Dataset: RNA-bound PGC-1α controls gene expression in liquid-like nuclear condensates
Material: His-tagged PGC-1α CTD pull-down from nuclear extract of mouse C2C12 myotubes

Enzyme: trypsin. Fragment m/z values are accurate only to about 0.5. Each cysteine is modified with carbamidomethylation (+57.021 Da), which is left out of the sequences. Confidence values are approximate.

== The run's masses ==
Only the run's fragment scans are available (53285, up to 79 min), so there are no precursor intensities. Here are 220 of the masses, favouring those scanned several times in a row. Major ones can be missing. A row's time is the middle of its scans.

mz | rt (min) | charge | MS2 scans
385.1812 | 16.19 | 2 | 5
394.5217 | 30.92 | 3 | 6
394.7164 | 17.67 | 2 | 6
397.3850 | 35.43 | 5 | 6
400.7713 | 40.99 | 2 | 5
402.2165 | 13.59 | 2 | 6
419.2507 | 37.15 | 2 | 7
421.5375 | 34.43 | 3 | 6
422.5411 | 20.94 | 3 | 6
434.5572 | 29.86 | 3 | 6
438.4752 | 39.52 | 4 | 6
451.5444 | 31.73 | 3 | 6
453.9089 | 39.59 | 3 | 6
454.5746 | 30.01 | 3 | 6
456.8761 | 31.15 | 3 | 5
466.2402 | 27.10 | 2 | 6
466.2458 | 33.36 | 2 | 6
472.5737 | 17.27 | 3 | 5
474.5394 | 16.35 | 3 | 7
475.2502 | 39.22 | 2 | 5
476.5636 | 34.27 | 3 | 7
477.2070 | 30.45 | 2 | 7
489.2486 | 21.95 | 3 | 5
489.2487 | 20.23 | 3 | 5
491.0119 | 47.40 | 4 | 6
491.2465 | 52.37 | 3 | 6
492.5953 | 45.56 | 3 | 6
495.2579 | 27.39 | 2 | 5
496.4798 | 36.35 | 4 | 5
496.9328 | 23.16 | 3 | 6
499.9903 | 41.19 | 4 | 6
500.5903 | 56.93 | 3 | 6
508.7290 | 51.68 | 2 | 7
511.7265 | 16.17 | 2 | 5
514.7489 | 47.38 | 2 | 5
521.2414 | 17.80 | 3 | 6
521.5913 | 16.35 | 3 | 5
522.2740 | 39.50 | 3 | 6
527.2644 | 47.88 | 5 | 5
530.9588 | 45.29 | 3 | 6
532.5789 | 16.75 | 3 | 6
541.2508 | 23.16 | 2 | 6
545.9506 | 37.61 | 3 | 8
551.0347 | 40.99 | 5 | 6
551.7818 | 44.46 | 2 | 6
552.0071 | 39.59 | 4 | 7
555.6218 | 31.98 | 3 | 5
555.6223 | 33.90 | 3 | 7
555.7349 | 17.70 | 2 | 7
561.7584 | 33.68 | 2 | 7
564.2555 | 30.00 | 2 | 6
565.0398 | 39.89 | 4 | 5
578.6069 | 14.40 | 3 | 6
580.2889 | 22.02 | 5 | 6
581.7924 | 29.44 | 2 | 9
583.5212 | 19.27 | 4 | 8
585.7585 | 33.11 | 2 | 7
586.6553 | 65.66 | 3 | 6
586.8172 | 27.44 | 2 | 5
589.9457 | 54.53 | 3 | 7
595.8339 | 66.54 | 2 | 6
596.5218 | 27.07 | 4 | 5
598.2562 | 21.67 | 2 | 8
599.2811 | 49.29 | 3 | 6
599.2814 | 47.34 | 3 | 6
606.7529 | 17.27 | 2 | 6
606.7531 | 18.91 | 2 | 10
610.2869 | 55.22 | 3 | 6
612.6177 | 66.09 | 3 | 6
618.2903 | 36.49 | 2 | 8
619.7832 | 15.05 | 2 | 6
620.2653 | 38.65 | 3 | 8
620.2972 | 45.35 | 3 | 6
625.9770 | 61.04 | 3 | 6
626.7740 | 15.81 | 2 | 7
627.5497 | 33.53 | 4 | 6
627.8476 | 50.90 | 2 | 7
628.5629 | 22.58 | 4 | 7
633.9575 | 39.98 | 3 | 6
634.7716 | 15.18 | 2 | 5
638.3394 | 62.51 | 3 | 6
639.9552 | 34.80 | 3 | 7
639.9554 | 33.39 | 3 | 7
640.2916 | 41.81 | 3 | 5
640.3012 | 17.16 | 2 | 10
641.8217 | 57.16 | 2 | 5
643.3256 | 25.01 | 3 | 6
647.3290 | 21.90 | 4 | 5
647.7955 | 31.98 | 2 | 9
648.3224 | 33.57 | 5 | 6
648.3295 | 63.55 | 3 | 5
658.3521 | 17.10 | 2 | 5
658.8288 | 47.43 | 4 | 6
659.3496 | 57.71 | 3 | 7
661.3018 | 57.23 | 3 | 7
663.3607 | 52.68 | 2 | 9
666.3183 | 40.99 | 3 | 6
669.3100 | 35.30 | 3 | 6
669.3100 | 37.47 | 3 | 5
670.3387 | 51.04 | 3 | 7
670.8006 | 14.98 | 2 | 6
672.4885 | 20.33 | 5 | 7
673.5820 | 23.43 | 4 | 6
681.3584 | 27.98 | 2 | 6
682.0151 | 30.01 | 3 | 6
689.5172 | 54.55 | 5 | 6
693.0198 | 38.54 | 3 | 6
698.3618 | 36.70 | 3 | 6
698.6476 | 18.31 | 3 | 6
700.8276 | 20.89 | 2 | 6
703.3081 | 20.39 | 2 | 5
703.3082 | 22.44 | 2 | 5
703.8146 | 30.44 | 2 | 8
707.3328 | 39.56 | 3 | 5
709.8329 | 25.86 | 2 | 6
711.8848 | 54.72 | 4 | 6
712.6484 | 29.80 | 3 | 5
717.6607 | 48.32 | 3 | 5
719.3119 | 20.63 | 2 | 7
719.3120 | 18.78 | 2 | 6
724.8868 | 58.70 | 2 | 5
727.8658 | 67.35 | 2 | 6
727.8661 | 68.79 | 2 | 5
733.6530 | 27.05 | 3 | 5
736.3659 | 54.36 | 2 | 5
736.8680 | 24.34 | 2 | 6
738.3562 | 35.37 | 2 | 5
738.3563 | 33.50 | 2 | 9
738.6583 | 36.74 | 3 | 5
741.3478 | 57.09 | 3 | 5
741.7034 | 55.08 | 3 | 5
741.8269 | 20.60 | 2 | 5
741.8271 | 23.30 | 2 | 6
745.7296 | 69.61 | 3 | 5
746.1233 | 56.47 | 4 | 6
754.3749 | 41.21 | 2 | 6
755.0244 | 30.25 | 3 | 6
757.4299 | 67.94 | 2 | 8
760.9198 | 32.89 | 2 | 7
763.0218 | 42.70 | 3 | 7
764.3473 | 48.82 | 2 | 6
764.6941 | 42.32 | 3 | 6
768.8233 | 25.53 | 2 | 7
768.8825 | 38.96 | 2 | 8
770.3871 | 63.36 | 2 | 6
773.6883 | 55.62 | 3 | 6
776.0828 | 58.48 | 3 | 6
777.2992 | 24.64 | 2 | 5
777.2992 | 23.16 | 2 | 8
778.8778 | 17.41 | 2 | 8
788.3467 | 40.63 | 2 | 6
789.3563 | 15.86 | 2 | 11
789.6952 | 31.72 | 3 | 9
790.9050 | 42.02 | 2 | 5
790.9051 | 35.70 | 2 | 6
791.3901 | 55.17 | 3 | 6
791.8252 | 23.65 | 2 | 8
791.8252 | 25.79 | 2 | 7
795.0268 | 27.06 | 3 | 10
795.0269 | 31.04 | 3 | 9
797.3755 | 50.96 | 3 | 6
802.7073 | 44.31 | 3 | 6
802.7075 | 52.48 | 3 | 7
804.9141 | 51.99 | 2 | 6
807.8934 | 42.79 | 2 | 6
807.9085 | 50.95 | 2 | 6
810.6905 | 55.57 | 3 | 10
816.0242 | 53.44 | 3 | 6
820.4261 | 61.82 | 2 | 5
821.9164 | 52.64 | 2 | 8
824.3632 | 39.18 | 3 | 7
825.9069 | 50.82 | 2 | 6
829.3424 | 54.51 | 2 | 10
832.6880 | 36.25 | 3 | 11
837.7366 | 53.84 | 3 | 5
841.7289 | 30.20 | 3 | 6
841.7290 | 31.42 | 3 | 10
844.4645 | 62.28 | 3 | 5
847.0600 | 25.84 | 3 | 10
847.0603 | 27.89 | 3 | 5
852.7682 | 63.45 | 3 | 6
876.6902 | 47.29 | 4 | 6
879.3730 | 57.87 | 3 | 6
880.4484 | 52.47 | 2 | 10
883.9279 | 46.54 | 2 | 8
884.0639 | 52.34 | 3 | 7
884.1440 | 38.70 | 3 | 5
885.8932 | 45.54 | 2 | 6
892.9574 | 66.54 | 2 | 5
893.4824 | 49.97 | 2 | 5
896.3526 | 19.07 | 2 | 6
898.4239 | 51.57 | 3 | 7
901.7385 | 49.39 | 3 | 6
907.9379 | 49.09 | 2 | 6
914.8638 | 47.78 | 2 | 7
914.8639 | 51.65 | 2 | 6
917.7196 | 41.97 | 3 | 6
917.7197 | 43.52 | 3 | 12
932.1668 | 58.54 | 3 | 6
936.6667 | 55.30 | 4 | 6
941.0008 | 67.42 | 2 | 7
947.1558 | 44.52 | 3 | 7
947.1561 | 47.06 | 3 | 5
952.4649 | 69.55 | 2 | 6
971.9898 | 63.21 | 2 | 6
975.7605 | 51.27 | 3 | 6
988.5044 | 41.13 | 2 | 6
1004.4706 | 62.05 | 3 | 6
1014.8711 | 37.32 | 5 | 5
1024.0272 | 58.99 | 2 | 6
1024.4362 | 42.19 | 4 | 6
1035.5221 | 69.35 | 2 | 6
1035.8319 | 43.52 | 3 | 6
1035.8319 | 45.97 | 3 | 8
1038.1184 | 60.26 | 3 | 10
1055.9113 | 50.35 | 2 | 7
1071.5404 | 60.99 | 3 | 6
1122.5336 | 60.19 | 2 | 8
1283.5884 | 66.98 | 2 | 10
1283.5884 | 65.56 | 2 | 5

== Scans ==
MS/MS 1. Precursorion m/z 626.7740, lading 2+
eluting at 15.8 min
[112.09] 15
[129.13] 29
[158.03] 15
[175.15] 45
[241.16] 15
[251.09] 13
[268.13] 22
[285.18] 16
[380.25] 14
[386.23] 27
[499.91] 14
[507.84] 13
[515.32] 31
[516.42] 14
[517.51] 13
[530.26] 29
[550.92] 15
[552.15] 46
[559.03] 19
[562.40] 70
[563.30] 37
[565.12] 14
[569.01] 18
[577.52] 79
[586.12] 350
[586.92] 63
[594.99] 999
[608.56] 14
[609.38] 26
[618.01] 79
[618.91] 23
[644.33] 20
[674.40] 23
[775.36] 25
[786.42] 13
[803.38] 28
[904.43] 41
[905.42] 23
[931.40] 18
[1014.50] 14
Fragment assignments: 175.15 = y1 +R | 674.40 = b5 | 803.38 = b6 +E | 562.40 = y4-NH3 | 268.13 = b2-NH3 | 386.23 = a3 | 775.36 = a6 | 618.01 = prec-H2O++
Call: QREMEEQM[Oxidation]R (0.80) or QREM[Oxidation]EEQMR (0.05)
Protein: Splicing factor, proline- and glutamine-rich (Sfpq, Q8VIJ6)

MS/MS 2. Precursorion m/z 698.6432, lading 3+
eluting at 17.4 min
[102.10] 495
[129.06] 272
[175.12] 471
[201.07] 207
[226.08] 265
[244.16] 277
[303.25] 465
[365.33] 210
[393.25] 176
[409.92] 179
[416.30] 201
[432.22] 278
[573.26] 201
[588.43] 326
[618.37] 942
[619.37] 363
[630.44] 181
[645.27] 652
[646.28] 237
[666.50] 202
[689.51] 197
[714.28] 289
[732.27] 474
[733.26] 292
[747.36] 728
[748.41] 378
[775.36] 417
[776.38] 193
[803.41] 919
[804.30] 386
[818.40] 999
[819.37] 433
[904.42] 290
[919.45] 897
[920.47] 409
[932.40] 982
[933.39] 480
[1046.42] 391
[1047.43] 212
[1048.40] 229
Fragment assignments: 175.12 = y1 +R | 303.25 = y2 +K | 432.22 = y3 +E | 618.37 = y5 +GE | 747.36 = y6 +E | 818.40 = y7 +A | 409.92 = y7++ | 919.45 = y8 +T | 1048.40 = y9 +E | 416.30 = b3 +RMQ | 645.27 = b5 +ND | 732.27 = b6 +S | 803.41 = b7 +A | 932.40 = b8 +E | 1046.42 = b9 +N | 588.43 = b10++ +E | 714.28 = b6-H2O | 129.06 = a1 | 573.26 = y10-NH3++ or y10-H2O++ | 619.37 = y5 isotope | 733.26 = b6 isotope | 748.41 = y6 isotope | 804.30 = b7 isotope | 819.37 = y7 isotope | 920.47 = y8 isotope | 933.39 = b8 isotope | 1047.43 = b9 isotope
Call: RMQNDSAENETAEGEEKR (0.99)
Protein: Caldesmon 1 (Cald1, E9QA16)

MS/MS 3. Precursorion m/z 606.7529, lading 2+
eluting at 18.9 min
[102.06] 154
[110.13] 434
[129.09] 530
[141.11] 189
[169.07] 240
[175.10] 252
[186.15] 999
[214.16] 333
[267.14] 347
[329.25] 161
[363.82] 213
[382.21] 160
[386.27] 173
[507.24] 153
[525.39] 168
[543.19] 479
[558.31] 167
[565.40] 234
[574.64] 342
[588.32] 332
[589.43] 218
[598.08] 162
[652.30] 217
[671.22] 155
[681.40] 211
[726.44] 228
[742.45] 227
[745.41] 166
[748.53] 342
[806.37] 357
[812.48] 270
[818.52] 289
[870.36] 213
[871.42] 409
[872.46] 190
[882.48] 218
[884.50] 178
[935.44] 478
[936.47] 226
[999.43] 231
Fragment assignments: 175.10 = y1 +R | 565.40 = y5 | 652.30 = y6 +S | 870.36 = y8 +AM[Oxidation] | 999.43 = y9 +E | 214.16 = b2 +NV | 543.19 = b5-H2O | 186.15 = a2 | 386.27 = a4 | 598.08 = prec-H2O++
Call: NVEAM[Oxidation]SGM[Oxidation]EGR (0.99)
Protein: Troponin I, slow skeletal muscle (Tnni1, Q9WUZ5)

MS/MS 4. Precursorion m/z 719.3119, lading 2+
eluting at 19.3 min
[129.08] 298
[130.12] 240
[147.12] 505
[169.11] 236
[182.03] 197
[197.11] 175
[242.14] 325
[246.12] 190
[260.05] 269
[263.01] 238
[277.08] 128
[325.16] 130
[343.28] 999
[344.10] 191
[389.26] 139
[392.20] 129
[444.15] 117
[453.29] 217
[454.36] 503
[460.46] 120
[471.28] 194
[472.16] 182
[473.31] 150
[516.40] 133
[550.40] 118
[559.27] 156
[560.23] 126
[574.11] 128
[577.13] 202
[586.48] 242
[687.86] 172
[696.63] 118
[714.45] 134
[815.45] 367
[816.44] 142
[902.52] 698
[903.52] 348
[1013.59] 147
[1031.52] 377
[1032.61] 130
Fragment assignments: 147.12 = y1 +K | 246.12 = y2 +V | 343.28 = y3 +P | 471.28 = y4 +Q | 586.48 = y5 +D | 714.45 = y6 +Q | 815.45 = y7 +T | 902.52 = y8 +S | 1031.52 = y9 +E | 516.40 = y9++ | 260.05 = b3 +GSD | 129.08 = y1-H2O | 325.16 = y3-H2O | 453.29 = y4-H2O | 242.14 = b3-H2O | 389.26 = b4-H2O | 816.44 = y7 isotope | 903.52 = y8 isotope | 1032.61 = y9 isotope
Call: GSDM[Oxidation]ESTQDQPVK (0.99)
Protein: Glycylpeptide N-tetradecanoyltransferase 1 (Nmt1, O70310)

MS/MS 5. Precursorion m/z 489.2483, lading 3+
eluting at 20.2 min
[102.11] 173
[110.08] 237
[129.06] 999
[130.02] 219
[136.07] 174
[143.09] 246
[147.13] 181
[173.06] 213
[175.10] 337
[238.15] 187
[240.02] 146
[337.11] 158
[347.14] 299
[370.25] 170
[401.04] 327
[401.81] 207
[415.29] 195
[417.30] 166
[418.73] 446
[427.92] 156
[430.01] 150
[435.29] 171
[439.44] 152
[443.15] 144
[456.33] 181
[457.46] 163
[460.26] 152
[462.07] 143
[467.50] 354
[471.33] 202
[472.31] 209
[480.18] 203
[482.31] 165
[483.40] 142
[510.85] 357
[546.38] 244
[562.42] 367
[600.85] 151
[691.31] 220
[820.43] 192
Fragment assignments: 175.10 = y1 +R | 347.14 = y3 +GD | 238.15 = y4++ +K | 562.42 = y5 +S | 691.31 = y6 +E | 820.43 = y7 +E | 467.50 = y8++ +L | 510.85 = y9++ +S | 546.38 = y10++ +A
Call: M[Oxidation]KVASLEESKGDR (0.99)
Protein: Cytoskeleton-associated protein 4 (Ckap4, Q8BMK4)

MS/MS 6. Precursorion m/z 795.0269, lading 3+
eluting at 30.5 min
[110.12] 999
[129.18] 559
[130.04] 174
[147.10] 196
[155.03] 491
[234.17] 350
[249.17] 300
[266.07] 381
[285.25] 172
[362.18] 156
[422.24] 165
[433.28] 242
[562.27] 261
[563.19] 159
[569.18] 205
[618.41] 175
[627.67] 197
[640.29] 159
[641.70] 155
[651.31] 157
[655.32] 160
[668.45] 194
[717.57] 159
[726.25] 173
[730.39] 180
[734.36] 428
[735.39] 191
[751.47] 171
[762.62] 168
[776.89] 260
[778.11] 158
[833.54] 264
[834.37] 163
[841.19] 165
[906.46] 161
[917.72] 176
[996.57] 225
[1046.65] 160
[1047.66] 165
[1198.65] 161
Fragment assignments: 147.10 = y1 +K | 234.17 = y2 +S | 362.18 = y3 +Q | 433.28 = y4 +A | 562.27 = y5 +E | 734.36 = y7 +GD | 833.54 = y8 +V | 996.57 = y9 +Y | 1198.65 = y11 +DS | 266.07 = b2 +HQ | 422.24 = b4 +GV | 569.18 = b5 +M[Oxidation] | 285.25 = b5++ | 668.45 = b6 +V | 717.57 = b20+++ | 129.18 = y1-H2O | 249.17 = b2-NH3 | 640.29 = a6 | 110.12 = imm H | 735.39 = y7 isotope | 834.37 = y8 isotope
Call: HQGVM[Oxidation]VGM[Oxidation]GQKDSYVGDEAQSK (0.99)
Protein: Actin, cytoplasmic 2 (Actg1, P63260) (or a close relative)

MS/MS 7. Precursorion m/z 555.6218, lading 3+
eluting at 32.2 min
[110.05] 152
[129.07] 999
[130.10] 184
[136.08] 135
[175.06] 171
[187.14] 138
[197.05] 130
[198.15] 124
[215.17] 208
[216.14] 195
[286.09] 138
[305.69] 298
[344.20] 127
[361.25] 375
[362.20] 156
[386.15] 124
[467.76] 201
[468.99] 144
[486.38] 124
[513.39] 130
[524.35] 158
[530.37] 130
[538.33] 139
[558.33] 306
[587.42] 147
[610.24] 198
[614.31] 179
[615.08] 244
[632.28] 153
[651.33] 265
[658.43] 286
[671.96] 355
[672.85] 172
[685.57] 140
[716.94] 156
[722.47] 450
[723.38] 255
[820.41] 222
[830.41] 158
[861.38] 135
Fragment assignments: 651.33 = y5 | 722.47 = y6 +A | 344.20 = b3 +SKQ | 830.41 = b7 | 558.33 = b10++ +LAT | 632.28 = b11++ +M[Oxidation] | 129.07 = y1-H2O | 386.15 = y3-NH3 | 723.38 = y6 isotope
Call: SKQLEDELATM[Oxidation]QKK (0.99)
Protein: Tropomyosin alpha-3 chain (Tpm3, P21107)

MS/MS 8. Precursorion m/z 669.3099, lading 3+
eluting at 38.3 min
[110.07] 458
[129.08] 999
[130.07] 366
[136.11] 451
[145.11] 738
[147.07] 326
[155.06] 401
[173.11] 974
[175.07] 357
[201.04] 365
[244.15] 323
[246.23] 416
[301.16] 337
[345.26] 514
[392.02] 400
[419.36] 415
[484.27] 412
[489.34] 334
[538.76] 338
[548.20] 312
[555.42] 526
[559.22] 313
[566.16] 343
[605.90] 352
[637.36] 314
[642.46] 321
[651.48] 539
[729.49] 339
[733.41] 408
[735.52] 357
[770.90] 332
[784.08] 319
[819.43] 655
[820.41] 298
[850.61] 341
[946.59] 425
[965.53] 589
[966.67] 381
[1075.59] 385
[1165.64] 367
Fragment assignments: 147.07 = y1 +K | 246.23 = y2 +V | 345.26 = y3 +V | 555.42 = y5 +PI | 642.46 = y6 +S | 729.49 = y7 +S | 946.59 = y9 +GC | 1075.59 = y10 +E | 538.76 = y10++ | 484.27 = b4 | 559.22 = b10++ | 110.07 = imm H
Call: AM[Oxidation]HQSQTMEGCSSPIVVK (0.70) or AMHQSQTM[Oxidation]EGCSSPIVVK (0.25)
Protein: CUGBP Elav-like family member 2 (Celf2, Q9Z0H4)

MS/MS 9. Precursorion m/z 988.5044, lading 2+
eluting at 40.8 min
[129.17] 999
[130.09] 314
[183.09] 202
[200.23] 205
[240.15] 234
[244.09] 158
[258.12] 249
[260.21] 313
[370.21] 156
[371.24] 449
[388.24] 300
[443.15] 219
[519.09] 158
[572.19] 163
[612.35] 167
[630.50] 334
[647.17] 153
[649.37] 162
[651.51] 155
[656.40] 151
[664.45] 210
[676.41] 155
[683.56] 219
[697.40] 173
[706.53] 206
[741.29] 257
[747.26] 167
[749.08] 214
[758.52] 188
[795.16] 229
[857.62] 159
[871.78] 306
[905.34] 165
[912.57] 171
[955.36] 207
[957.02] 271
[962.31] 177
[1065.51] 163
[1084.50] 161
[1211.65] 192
Fragment assignments: 260.21 = y2 +LK | 388.24 = y3 +Q | 630.50 = y5 +EI | 758.52 = y6 +Q | 871.78 = y7 +I | 200.23 = b2 +AQ | 443.15 = b4 +KD | 572.19 = b5 +E | 795.16 = b13++ | 129.17 = y1-H2O | 370.21 = y3-H2O | 371.24 = y3-NH3 | 612.35 = y5-H2O | 183.09 = b2-NH3 | 683.56 = b6-H2O
Call: AQKDEEKM[Oxidation]EIQEIQLK (0.99)
Protein: Tropomyosin alpha-1 chain (Tpm1, P58771)

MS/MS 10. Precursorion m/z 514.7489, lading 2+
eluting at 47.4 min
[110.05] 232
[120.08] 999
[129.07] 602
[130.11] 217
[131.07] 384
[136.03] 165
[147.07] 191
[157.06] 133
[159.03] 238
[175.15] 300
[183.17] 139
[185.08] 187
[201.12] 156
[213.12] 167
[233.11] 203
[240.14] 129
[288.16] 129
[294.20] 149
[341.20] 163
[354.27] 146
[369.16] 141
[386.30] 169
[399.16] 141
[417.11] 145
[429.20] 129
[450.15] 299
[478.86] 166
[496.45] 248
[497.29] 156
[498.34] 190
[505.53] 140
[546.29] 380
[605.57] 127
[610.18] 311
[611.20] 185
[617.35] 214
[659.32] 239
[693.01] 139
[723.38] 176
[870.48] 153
Fragment assignments: 147.07 = y1 +K | 294.20 = y2 +M[Oxidation] | 450.15 = y4 +GV | 610.18 = y5 +C | 723.38 = y6 +L | 870.48 = y7 +F | 159.03 = b2 +SA | 129.07 = y1-H2O | 288.16 = b3-H2O | 131.07 = a2 | 120.08 = imm F
Call: SAFLCGVM[Oxidation]K (0.99)
Protein: Heterogeneous nuclear ribonucleoprotein Q (Syncrip, Q7TMK9)

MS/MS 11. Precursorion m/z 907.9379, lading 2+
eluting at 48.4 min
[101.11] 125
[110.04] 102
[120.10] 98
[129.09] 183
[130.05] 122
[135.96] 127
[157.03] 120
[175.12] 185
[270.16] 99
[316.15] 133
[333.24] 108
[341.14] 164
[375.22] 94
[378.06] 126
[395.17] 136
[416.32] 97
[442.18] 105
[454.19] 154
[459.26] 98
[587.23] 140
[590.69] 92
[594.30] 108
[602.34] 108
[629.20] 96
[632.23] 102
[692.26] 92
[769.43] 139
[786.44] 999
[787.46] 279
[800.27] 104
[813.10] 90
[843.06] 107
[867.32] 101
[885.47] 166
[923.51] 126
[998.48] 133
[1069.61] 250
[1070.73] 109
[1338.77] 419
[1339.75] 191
Fragment assignments: 175.12 = y1 +R | 416.32 = y3 +QL | 602.34 = y5 +GE | 786.44 = y7 +PS | 885.47 = y8 +V | 998.48 = y9 +L | 1069.61 = y10 +A | 1338.77 = y13 +PGD | 333.24 = b3 +M[Oxidation]GQ | 157.03 = y1-H2O | 270.16 = y2-H2O | 769.43 = y7-NH3 | 316.15 = b3-NH3 | 459.26 = b5-H2O | 800.27 = b9-NH3 | 120.10 = a1 | 787.46 = y7 isotope | 1070.73 = y10 isotope | 1339.75 = y13 isotope
Call: M[Oxidation]GQGSPGDALVPSGEQLR (0.99)
Protein: Laminin subunit alpha-5 (Lama5, Q61001)

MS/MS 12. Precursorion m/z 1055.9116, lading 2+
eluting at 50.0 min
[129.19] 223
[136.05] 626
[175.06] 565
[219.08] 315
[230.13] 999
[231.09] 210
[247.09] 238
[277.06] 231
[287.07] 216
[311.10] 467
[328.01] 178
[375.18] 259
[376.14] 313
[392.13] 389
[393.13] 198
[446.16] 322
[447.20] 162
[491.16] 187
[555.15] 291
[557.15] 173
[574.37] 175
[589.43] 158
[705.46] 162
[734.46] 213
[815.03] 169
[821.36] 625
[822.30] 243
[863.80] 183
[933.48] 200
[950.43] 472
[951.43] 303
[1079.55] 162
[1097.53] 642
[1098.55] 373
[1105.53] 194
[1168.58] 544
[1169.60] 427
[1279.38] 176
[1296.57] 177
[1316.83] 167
Fragment assignments: 175.06 = y1 +R | 375.18 = y3 +AE | 446.16 = y4 +A | 574.37 = y5 +Q | 734.46 = y6 +C | 821.36 = y7 +S | 950.43 = y8 +E | 1097.53 = y9 +F | 1168.58 = y10 +A | 1296.57 = y11 +Q | 311.10 = b2 +YM[Oxidation] | 555.15 = b4 +ED | 287.07 = y2-NH3 | 1079.55 = y9-H2O | 822.30 = y7 isotope | 951.43 = y8 isotope | 1098.55 = y9 isotope | 1169.60 = y10 isotope
Call: YM[Oxidation]EDMEQAFESCQAAER (0.98)
Protein: Protein kinase C and casein kinase II substrate protein 3 (Pacsin3, Q99JB8)

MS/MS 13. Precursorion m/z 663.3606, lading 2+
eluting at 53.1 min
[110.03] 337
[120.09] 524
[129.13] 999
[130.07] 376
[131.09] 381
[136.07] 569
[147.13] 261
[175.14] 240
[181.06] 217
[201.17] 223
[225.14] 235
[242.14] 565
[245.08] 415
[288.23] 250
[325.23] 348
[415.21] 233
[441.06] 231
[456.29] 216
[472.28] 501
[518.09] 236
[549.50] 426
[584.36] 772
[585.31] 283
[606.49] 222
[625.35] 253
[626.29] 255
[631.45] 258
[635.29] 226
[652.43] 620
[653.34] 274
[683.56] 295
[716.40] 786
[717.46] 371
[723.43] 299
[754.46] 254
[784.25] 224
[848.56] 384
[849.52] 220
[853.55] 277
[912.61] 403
Fragment assignments: 147.13 = y1 +K | 472.28 = y4 +PDL | 716.40 = y6 +PM[Oxidation] | 912.61 = y8 +PV | 242.14 = b2 +LQ | 129.13 = y1-H2O | 225.14 = b2-NH3 | 325.23 = b3-H2O | 717.46 = y6 isotope
Call: LQTAPVPM[Oxidation]PDLK (0.99)
Protein: Microtubule-associated protein tau (Mapt, P10637)

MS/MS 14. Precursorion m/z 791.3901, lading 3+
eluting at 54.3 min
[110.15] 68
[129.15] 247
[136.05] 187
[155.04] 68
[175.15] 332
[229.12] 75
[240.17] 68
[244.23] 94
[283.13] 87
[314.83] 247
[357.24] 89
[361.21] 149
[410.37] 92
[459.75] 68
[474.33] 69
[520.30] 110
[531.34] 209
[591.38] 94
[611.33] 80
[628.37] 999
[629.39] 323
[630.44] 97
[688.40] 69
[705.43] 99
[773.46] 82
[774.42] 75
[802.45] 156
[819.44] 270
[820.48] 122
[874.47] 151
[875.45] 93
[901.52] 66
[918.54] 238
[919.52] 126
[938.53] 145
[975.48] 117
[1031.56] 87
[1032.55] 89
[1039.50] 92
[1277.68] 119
Fragment assignments: 175.15 = y1 +R | 361.21 = y3 +AD | 474.33 = y4 +I | 531.34 = y5 +G | 628.37 = y6 +P | 314.83 = y6++ | 938.53 = y8 +M[Oxidation]Y | 1039.50 = y9 +T | 244.23 = b2 +KD | 357.24 = b3 +L | 520.30 = b4 +Y | 591.38 = b5 +A | 705.43 = b6 +N | 819.44 = b7 +N | 410.37 = b7++ | 918.54 = b8 +V | 459.75 = b8++ | 1031.56 = b9 +L | 611.33 = y6-NH3 | 773.46 = y7-H2O | 688.40 = b6-NH3 | 802.45 = b7-NH3 | 901.52 = b8-NH3 | 136.05 = imm Y | 629.39 = y6 isotope | 820.48 = b7 isotope | 919.52 = b8 isotope
Call: KDLYANNVLSGGTTM[Oxidation]YPGIADR (0.99)
Protein: Actin, aortic smooth muscle (Acta2, P62737) (or a close relative)

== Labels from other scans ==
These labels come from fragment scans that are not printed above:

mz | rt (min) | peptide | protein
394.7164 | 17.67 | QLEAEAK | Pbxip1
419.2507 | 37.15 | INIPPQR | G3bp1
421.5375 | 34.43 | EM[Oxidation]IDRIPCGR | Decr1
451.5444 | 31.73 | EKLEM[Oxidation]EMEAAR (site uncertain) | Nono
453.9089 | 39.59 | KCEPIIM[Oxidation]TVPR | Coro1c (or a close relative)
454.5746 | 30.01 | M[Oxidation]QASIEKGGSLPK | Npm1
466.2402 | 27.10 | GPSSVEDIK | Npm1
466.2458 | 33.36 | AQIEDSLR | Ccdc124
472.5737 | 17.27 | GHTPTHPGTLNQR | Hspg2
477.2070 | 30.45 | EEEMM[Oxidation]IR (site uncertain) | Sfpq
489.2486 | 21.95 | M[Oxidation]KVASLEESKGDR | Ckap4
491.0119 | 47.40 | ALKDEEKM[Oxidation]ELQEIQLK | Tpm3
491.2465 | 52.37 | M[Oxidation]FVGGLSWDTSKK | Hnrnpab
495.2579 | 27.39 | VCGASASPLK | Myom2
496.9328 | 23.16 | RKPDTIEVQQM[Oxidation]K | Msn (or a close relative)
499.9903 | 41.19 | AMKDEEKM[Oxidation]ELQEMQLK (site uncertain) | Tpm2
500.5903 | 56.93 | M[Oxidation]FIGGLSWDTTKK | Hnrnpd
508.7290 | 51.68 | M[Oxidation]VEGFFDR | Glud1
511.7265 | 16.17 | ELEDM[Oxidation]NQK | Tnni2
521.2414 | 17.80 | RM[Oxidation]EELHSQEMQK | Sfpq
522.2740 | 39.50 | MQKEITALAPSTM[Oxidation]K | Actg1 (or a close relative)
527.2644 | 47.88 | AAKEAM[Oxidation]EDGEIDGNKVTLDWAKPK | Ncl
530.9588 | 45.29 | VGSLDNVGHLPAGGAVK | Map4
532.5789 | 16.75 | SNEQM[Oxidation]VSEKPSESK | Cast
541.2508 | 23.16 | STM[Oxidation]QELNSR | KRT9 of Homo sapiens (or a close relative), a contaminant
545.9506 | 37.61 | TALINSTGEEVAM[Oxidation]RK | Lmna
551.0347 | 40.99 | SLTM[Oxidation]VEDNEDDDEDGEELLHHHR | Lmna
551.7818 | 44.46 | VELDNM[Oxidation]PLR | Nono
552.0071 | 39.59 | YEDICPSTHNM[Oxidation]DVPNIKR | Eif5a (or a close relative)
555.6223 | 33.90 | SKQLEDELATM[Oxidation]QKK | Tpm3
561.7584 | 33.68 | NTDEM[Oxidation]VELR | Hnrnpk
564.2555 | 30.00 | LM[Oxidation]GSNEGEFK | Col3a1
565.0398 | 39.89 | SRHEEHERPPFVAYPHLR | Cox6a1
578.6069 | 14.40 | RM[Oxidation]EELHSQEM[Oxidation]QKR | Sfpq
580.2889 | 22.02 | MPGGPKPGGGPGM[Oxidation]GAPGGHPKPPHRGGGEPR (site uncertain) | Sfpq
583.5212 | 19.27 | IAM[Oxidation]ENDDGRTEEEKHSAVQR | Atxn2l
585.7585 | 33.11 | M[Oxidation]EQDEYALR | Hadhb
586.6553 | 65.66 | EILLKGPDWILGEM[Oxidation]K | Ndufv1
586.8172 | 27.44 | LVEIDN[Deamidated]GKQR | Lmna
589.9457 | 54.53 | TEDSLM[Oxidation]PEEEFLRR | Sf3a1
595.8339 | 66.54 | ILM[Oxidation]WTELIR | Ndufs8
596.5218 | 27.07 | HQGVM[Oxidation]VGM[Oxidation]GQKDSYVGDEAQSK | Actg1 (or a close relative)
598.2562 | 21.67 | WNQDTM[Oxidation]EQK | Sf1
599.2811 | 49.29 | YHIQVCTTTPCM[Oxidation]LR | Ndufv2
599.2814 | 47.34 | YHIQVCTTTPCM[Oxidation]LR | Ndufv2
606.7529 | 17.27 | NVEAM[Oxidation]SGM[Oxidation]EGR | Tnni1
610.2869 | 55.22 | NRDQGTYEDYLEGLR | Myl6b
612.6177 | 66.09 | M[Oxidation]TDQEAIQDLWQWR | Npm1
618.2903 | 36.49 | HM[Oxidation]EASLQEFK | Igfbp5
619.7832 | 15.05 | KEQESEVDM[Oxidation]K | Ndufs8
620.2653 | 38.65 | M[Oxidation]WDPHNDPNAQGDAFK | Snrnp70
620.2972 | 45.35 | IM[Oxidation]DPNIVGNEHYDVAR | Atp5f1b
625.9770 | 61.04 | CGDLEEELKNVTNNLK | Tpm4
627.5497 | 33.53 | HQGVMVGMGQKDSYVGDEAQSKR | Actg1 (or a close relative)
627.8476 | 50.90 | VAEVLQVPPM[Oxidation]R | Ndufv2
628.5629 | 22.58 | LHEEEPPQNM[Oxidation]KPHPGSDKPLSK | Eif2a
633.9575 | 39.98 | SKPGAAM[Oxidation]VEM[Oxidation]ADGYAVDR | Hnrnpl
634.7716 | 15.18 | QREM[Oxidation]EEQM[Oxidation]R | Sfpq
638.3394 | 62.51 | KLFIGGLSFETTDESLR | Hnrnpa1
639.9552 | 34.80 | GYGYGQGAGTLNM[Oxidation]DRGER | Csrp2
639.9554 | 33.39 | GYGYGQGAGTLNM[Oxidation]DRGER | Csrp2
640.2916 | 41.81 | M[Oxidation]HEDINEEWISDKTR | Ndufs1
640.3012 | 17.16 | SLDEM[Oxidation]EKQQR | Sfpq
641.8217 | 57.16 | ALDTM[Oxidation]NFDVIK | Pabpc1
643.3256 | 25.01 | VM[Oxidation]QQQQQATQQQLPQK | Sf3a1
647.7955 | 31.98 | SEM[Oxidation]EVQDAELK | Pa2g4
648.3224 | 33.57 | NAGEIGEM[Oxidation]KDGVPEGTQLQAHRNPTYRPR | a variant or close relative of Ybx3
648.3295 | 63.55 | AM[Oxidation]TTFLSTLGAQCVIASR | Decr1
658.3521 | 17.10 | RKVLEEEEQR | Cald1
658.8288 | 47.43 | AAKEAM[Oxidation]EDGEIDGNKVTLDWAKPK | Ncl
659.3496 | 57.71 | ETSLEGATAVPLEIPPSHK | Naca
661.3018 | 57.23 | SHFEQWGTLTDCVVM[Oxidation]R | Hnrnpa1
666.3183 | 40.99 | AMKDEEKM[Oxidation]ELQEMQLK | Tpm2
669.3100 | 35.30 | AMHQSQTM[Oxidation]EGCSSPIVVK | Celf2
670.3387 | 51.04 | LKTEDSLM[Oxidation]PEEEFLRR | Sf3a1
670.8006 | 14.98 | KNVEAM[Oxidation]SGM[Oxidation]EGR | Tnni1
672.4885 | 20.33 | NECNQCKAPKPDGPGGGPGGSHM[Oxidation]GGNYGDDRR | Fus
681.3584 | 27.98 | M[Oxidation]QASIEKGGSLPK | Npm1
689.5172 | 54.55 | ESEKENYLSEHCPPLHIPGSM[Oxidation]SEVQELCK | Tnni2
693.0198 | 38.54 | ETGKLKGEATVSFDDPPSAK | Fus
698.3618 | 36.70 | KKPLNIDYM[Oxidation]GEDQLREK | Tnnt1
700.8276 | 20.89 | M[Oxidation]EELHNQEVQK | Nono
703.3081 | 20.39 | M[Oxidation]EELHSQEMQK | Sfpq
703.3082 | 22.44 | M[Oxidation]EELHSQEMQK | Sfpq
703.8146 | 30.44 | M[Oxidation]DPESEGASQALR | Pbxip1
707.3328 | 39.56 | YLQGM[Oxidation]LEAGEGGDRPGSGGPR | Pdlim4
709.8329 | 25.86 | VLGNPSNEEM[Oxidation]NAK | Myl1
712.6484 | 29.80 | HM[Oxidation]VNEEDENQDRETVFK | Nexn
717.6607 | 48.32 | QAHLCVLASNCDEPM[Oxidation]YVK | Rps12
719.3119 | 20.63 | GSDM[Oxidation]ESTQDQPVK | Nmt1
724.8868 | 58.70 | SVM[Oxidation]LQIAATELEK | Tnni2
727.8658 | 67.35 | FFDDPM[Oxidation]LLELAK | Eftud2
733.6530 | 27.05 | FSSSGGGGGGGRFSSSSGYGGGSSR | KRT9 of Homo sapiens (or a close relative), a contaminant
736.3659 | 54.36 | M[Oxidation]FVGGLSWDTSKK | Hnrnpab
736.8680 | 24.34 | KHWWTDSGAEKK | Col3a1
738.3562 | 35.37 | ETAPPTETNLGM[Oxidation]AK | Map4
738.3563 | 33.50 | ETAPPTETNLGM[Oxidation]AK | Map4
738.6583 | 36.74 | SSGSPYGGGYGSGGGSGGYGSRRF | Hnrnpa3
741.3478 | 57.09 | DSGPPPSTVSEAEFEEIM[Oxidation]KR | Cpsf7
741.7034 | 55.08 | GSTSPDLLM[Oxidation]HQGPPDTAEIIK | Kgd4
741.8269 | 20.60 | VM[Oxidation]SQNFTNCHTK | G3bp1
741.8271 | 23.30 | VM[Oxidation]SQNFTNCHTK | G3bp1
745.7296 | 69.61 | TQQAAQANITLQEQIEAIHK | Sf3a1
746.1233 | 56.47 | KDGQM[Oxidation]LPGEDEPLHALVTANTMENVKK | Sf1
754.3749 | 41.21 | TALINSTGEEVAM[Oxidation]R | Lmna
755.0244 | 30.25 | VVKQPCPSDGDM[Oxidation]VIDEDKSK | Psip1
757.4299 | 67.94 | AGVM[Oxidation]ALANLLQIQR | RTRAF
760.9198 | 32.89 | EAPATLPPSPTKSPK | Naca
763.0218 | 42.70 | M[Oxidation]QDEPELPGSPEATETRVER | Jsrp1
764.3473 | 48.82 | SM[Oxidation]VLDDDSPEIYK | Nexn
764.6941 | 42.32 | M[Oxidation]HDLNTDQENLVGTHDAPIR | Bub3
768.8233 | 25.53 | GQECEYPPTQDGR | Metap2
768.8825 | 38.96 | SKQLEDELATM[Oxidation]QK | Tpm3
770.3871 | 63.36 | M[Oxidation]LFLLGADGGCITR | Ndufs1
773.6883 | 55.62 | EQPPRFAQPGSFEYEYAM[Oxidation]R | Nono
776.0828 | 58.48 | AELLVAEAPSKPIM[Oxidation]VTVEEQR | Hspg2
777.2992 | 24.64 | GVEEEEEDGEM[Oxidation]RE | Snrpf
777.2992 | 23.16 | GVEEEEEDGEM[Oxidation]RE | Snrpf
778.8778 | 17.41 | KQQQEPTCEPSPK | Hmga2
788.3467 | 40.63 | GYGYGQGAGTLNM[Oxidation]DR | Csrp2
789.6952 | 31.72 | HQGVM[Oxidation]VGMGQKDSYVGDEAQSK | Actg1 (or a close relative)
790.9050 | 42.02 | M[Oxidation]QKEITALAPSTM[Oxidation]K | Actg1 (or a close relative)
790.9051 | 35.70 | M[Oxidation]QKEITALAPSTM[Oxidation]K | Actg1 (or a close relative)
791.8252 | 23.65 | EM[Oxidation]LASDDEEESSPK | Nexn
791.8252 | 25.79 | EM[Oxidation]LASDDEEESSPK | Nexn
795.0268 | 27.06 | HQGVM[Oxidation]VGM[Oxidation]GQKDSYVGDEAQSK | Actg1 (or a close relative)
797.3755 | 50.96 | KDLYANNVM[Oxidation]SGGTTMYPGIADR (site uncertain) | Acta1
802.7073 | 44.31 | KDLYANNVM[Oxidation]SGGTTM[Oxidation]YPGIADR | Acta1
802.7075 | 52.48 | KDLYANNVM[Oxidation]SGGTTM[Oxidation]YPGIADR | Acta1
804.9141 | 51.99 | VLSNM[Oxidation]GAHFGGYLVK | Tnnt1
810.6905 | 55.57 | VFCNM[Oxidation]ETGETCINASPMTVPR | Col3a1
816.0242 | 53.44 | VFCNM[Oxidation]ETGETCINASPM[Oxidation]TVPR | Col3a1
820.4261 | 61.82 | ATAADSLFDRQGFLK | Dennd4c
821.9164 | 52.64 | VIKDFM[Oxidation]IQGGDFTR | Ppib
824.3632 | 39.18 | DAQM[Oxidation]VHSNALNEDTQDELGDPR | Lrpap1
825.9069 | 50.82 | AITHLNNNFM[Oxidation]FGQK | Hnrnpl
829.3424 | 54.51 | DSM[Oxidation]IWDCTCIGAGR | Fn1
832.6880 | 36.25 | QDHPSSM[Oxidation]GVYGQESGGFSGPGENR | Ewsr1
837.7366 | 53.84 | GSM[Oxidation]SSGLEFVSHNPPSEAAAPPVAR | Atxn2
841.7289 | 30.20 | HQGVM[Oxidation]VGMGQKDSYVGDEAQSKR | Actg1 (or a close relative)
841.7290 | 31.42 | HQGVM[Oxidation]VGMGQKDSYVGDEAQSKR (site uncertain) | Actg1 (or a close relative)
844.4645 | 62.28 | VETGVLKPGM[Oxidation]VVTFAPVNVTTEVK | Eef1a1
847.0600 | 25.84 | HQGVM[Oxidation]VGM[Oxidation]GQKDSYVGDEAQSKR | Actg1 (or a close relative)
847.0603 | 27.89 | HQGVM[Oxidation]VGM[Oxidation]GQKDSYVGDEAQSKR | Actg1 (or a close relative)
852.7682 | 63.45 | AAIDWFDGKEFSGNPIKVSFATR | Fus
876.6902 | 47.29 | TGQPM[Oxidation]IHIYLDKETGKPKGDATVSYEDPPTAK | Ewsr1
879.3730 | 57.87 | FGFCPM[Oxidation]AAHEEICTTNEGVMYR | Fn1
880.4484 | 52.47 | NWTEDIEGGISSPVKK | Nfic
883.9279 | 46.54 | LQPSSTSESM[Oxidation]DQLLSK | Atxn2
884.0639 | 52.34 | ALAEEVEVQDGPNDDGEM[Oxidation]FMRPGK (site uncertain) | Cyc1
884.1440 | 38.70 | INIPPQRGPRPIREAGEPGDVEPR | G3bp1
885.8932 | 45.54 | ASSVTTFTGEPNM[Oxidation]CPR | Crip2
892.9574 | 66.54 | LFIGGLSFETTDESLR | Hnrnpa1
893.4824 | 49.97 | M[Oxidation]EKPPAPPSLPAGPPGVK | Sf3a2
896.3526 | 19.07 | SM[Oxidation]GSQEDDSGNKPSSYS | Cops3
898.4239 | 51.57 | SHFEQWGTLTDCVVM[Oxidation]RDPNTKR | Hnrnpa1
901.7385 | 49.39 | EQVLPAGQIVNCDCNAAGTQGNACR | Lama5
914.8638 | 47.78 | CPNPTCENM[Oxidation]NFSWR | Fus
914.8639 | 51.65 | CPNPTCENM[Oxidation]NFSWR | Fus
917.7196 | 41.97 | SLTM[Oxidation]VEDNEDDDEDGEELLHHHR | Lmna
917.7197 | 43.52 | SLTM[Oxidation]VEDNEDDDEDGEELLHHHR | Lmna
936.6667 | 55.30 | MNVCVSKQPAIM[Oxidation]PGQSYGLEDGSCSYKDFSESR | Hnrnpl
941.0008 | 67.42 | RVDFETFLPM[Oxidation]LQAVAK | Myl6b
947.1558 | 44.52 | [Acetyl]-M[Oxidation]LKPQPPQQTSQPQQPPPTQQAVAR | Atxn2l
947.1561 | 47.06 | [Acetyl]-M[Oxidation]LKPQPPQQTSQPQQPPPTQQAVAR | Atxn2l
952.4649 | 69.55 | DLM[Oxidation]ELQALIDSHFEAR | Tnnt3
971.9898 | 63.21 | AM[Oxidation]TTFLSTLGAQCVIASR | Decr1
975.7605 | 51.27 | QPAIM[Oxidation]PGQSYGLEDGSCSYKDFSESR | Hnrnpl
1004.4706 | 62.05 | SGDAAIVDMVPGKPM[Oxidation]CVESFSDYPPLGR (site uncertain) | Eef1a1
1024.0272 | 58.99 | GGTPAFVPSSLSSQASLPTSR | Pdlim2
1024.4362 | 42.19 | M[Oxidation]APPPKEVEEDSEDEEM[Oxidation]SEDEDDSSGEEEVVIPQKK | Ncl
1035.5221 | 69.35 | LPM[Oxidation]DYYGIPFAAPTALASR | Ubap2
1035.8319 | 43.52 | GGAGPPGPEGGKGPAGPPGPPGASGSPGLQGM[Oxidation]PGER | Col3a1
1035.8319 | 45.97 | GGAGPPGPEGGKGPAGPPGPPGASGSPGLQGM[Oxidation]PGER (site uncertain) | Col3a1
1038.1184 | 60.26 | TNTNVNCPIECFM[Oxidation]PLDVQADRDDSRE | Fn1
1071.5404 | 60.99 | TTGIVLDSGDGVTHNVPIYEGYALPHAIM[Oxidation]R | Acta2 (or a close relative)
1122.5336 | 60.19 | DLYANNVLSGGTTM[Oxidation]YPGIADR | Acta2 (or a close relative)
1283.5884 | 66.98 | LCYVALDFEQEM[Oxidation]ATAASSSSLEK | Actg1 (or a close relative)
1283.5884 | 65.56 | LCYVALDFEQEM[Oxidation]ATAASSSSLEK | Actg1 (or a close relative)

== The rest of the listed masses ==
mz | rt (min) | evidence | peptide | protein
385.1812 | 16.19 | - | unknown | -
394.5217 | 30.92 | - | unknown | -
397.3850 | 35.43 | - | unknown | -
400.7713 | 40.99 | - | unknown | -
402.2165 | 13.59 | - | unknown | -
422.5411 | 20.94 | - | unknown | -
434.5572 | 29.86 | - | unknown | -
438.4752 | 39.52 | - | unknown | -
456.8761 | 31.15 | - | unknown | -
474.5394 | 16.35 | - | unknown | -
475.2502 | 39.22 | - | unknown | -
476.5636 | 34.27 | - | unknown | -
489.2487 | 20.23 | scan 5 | M[Oxidation]KVASLEESKGDR | Ckap4
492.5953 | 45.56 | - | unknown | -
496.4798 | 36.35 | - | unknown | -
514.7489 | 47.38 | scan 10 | SAFLCGVM[Oxidation]K | Syncrip
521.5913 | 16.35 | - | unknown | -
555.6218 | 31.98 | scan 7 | SKQLEDELATM[Oxidation]QKK | Tpm3
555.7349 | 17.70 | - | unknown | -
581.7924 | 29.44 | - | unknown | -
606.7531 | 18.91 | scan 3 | NVEAM[Oxidation]SGM[Oxidation]EGR | Tnni1
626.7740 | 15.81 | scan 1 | QREMEEQM[Oxidation]R (site uncertain) | Sfpq
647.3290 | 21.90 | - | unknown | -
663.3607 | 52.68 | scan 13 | LQTAPVPM[Oxidation]PDLK | Mapt
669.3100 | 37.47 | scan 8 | AM[Oxidation]HQSQTMEGCSSPIVVK (site uncertain) | Celf2
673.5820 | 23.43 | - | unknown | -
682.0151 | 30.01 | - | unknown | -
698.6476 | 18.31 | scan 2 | RMQNDSAENETAEGEEKR | Cald1
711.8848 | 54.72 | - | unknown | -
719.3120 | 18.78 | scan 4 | GSDM[Oxidation]ESTQDQPVK | Nmt1
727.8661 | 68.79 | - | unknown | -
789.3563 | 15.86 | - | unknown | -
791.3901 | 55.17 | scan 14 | KDLYANNVLSGGTTM[Oxidation]YPGIADR | Acta2 (or a close relative)
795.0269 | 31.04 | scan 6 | HQGVM[Oxidation]VGM[Oxidation]GQKDSYVGDEAQSK | Actg1 (or a close relative)
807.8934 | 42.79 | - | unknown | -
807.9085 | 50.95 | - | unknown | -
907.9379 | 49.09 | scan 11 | M[Oxidation]GQGSPGDALVPSGEQLR | Lama5
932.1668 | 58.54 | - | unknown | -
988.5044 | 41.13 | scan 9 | AQKDEEKM[Oxidation]EIQEIQLK | Tpm1
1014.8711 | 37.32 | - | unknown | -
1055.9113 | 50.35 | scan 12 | YM[Oxidation]EDMEQAFESCQAAER | Pacsin3

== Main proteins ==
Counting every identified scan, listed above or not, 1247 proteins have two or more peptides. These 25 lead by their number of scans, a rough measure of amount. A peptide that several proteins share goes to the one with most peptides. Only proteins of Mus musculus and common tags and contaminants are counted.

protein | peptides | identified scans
Splicing factor, proline- and glutamine-rich (Sfpq, Q8VIJ6) | 83 | 277
Nascent polypeptide-associated complex subunit alpha, muscle-specific form (Naca, P70670) | 159 | 275
Actin, cytoplasmic 2 (Actg1, P63260) | 46 | 273
Non-POU domain-containing octamer-binding protein (Nono, Q99K48) | 64 | 244
Fibronectin (Fn1, P11276) | 120 | 217
Tropomyosin alpha-1 chain (Tpm1, P58771) | 77 | 205
Microtubule-associated protein 4 (Map4, P27546) | 90 | 193
Basement membrane-specific heparan sulfate proteoglycan core protein (Hspg2, Q05793) | 134 | 184
Prelamin-A/C (Lmna, P48678) | 81 | 162
Cytoskeleton-associated protein 4 (Ckap4, Q8BMK4) | 67 | 158
Heterogeneous nuclear ribonucleoprotein A1 (Hnrnpa1, P49312) | 51 | 151
Heterogeneous nuclear ribonucleoprotein L (Hnrnpl, Q8R081) | 49 | 146
Collagen alpha-1(III) chain (Col3a1, P08121) | 54 | 137
Nucleophosmin (Npm1, Q61937) | 38 | 132
Actin-binding LIM protein 1 (Ablim1, Q8K4G5) | 68 | 130
Heterogeneous nuclear ribonucleoprotein A3 (Hnrnpa3, Q8BG05) | 38 | 130
Keratin, type II cytoskeletal 1 (KRT1, P04264, Homo sapiens), a common contaminant | 64 | 127
Tropomyosin beta chain (Tpm2, P58774) | 49 | 127
Nucleolin (Ncl, P09405) | 69 | 124
AHNAK nucleoprotein (Ahnak, E9Q616) | 99 | 122
SERPINE1 mRNA-binding protein 1 (Serbp1, Q9CY58) | 51 | 122
Nexilin (Nexn, Q7TPW1) | 61 | 117
Keratin, type I cytoskeletal 9 (KRT9, P35527, Homo sapiens), a common contaminant | 44 | 110
Heterogeneous nuclear ribonucleoproteins A2/B1 (Hnrnpa2b1, O88569) | 42 | 108
Caldesmon 1 (Cald1, E9QA16) | 58 | 105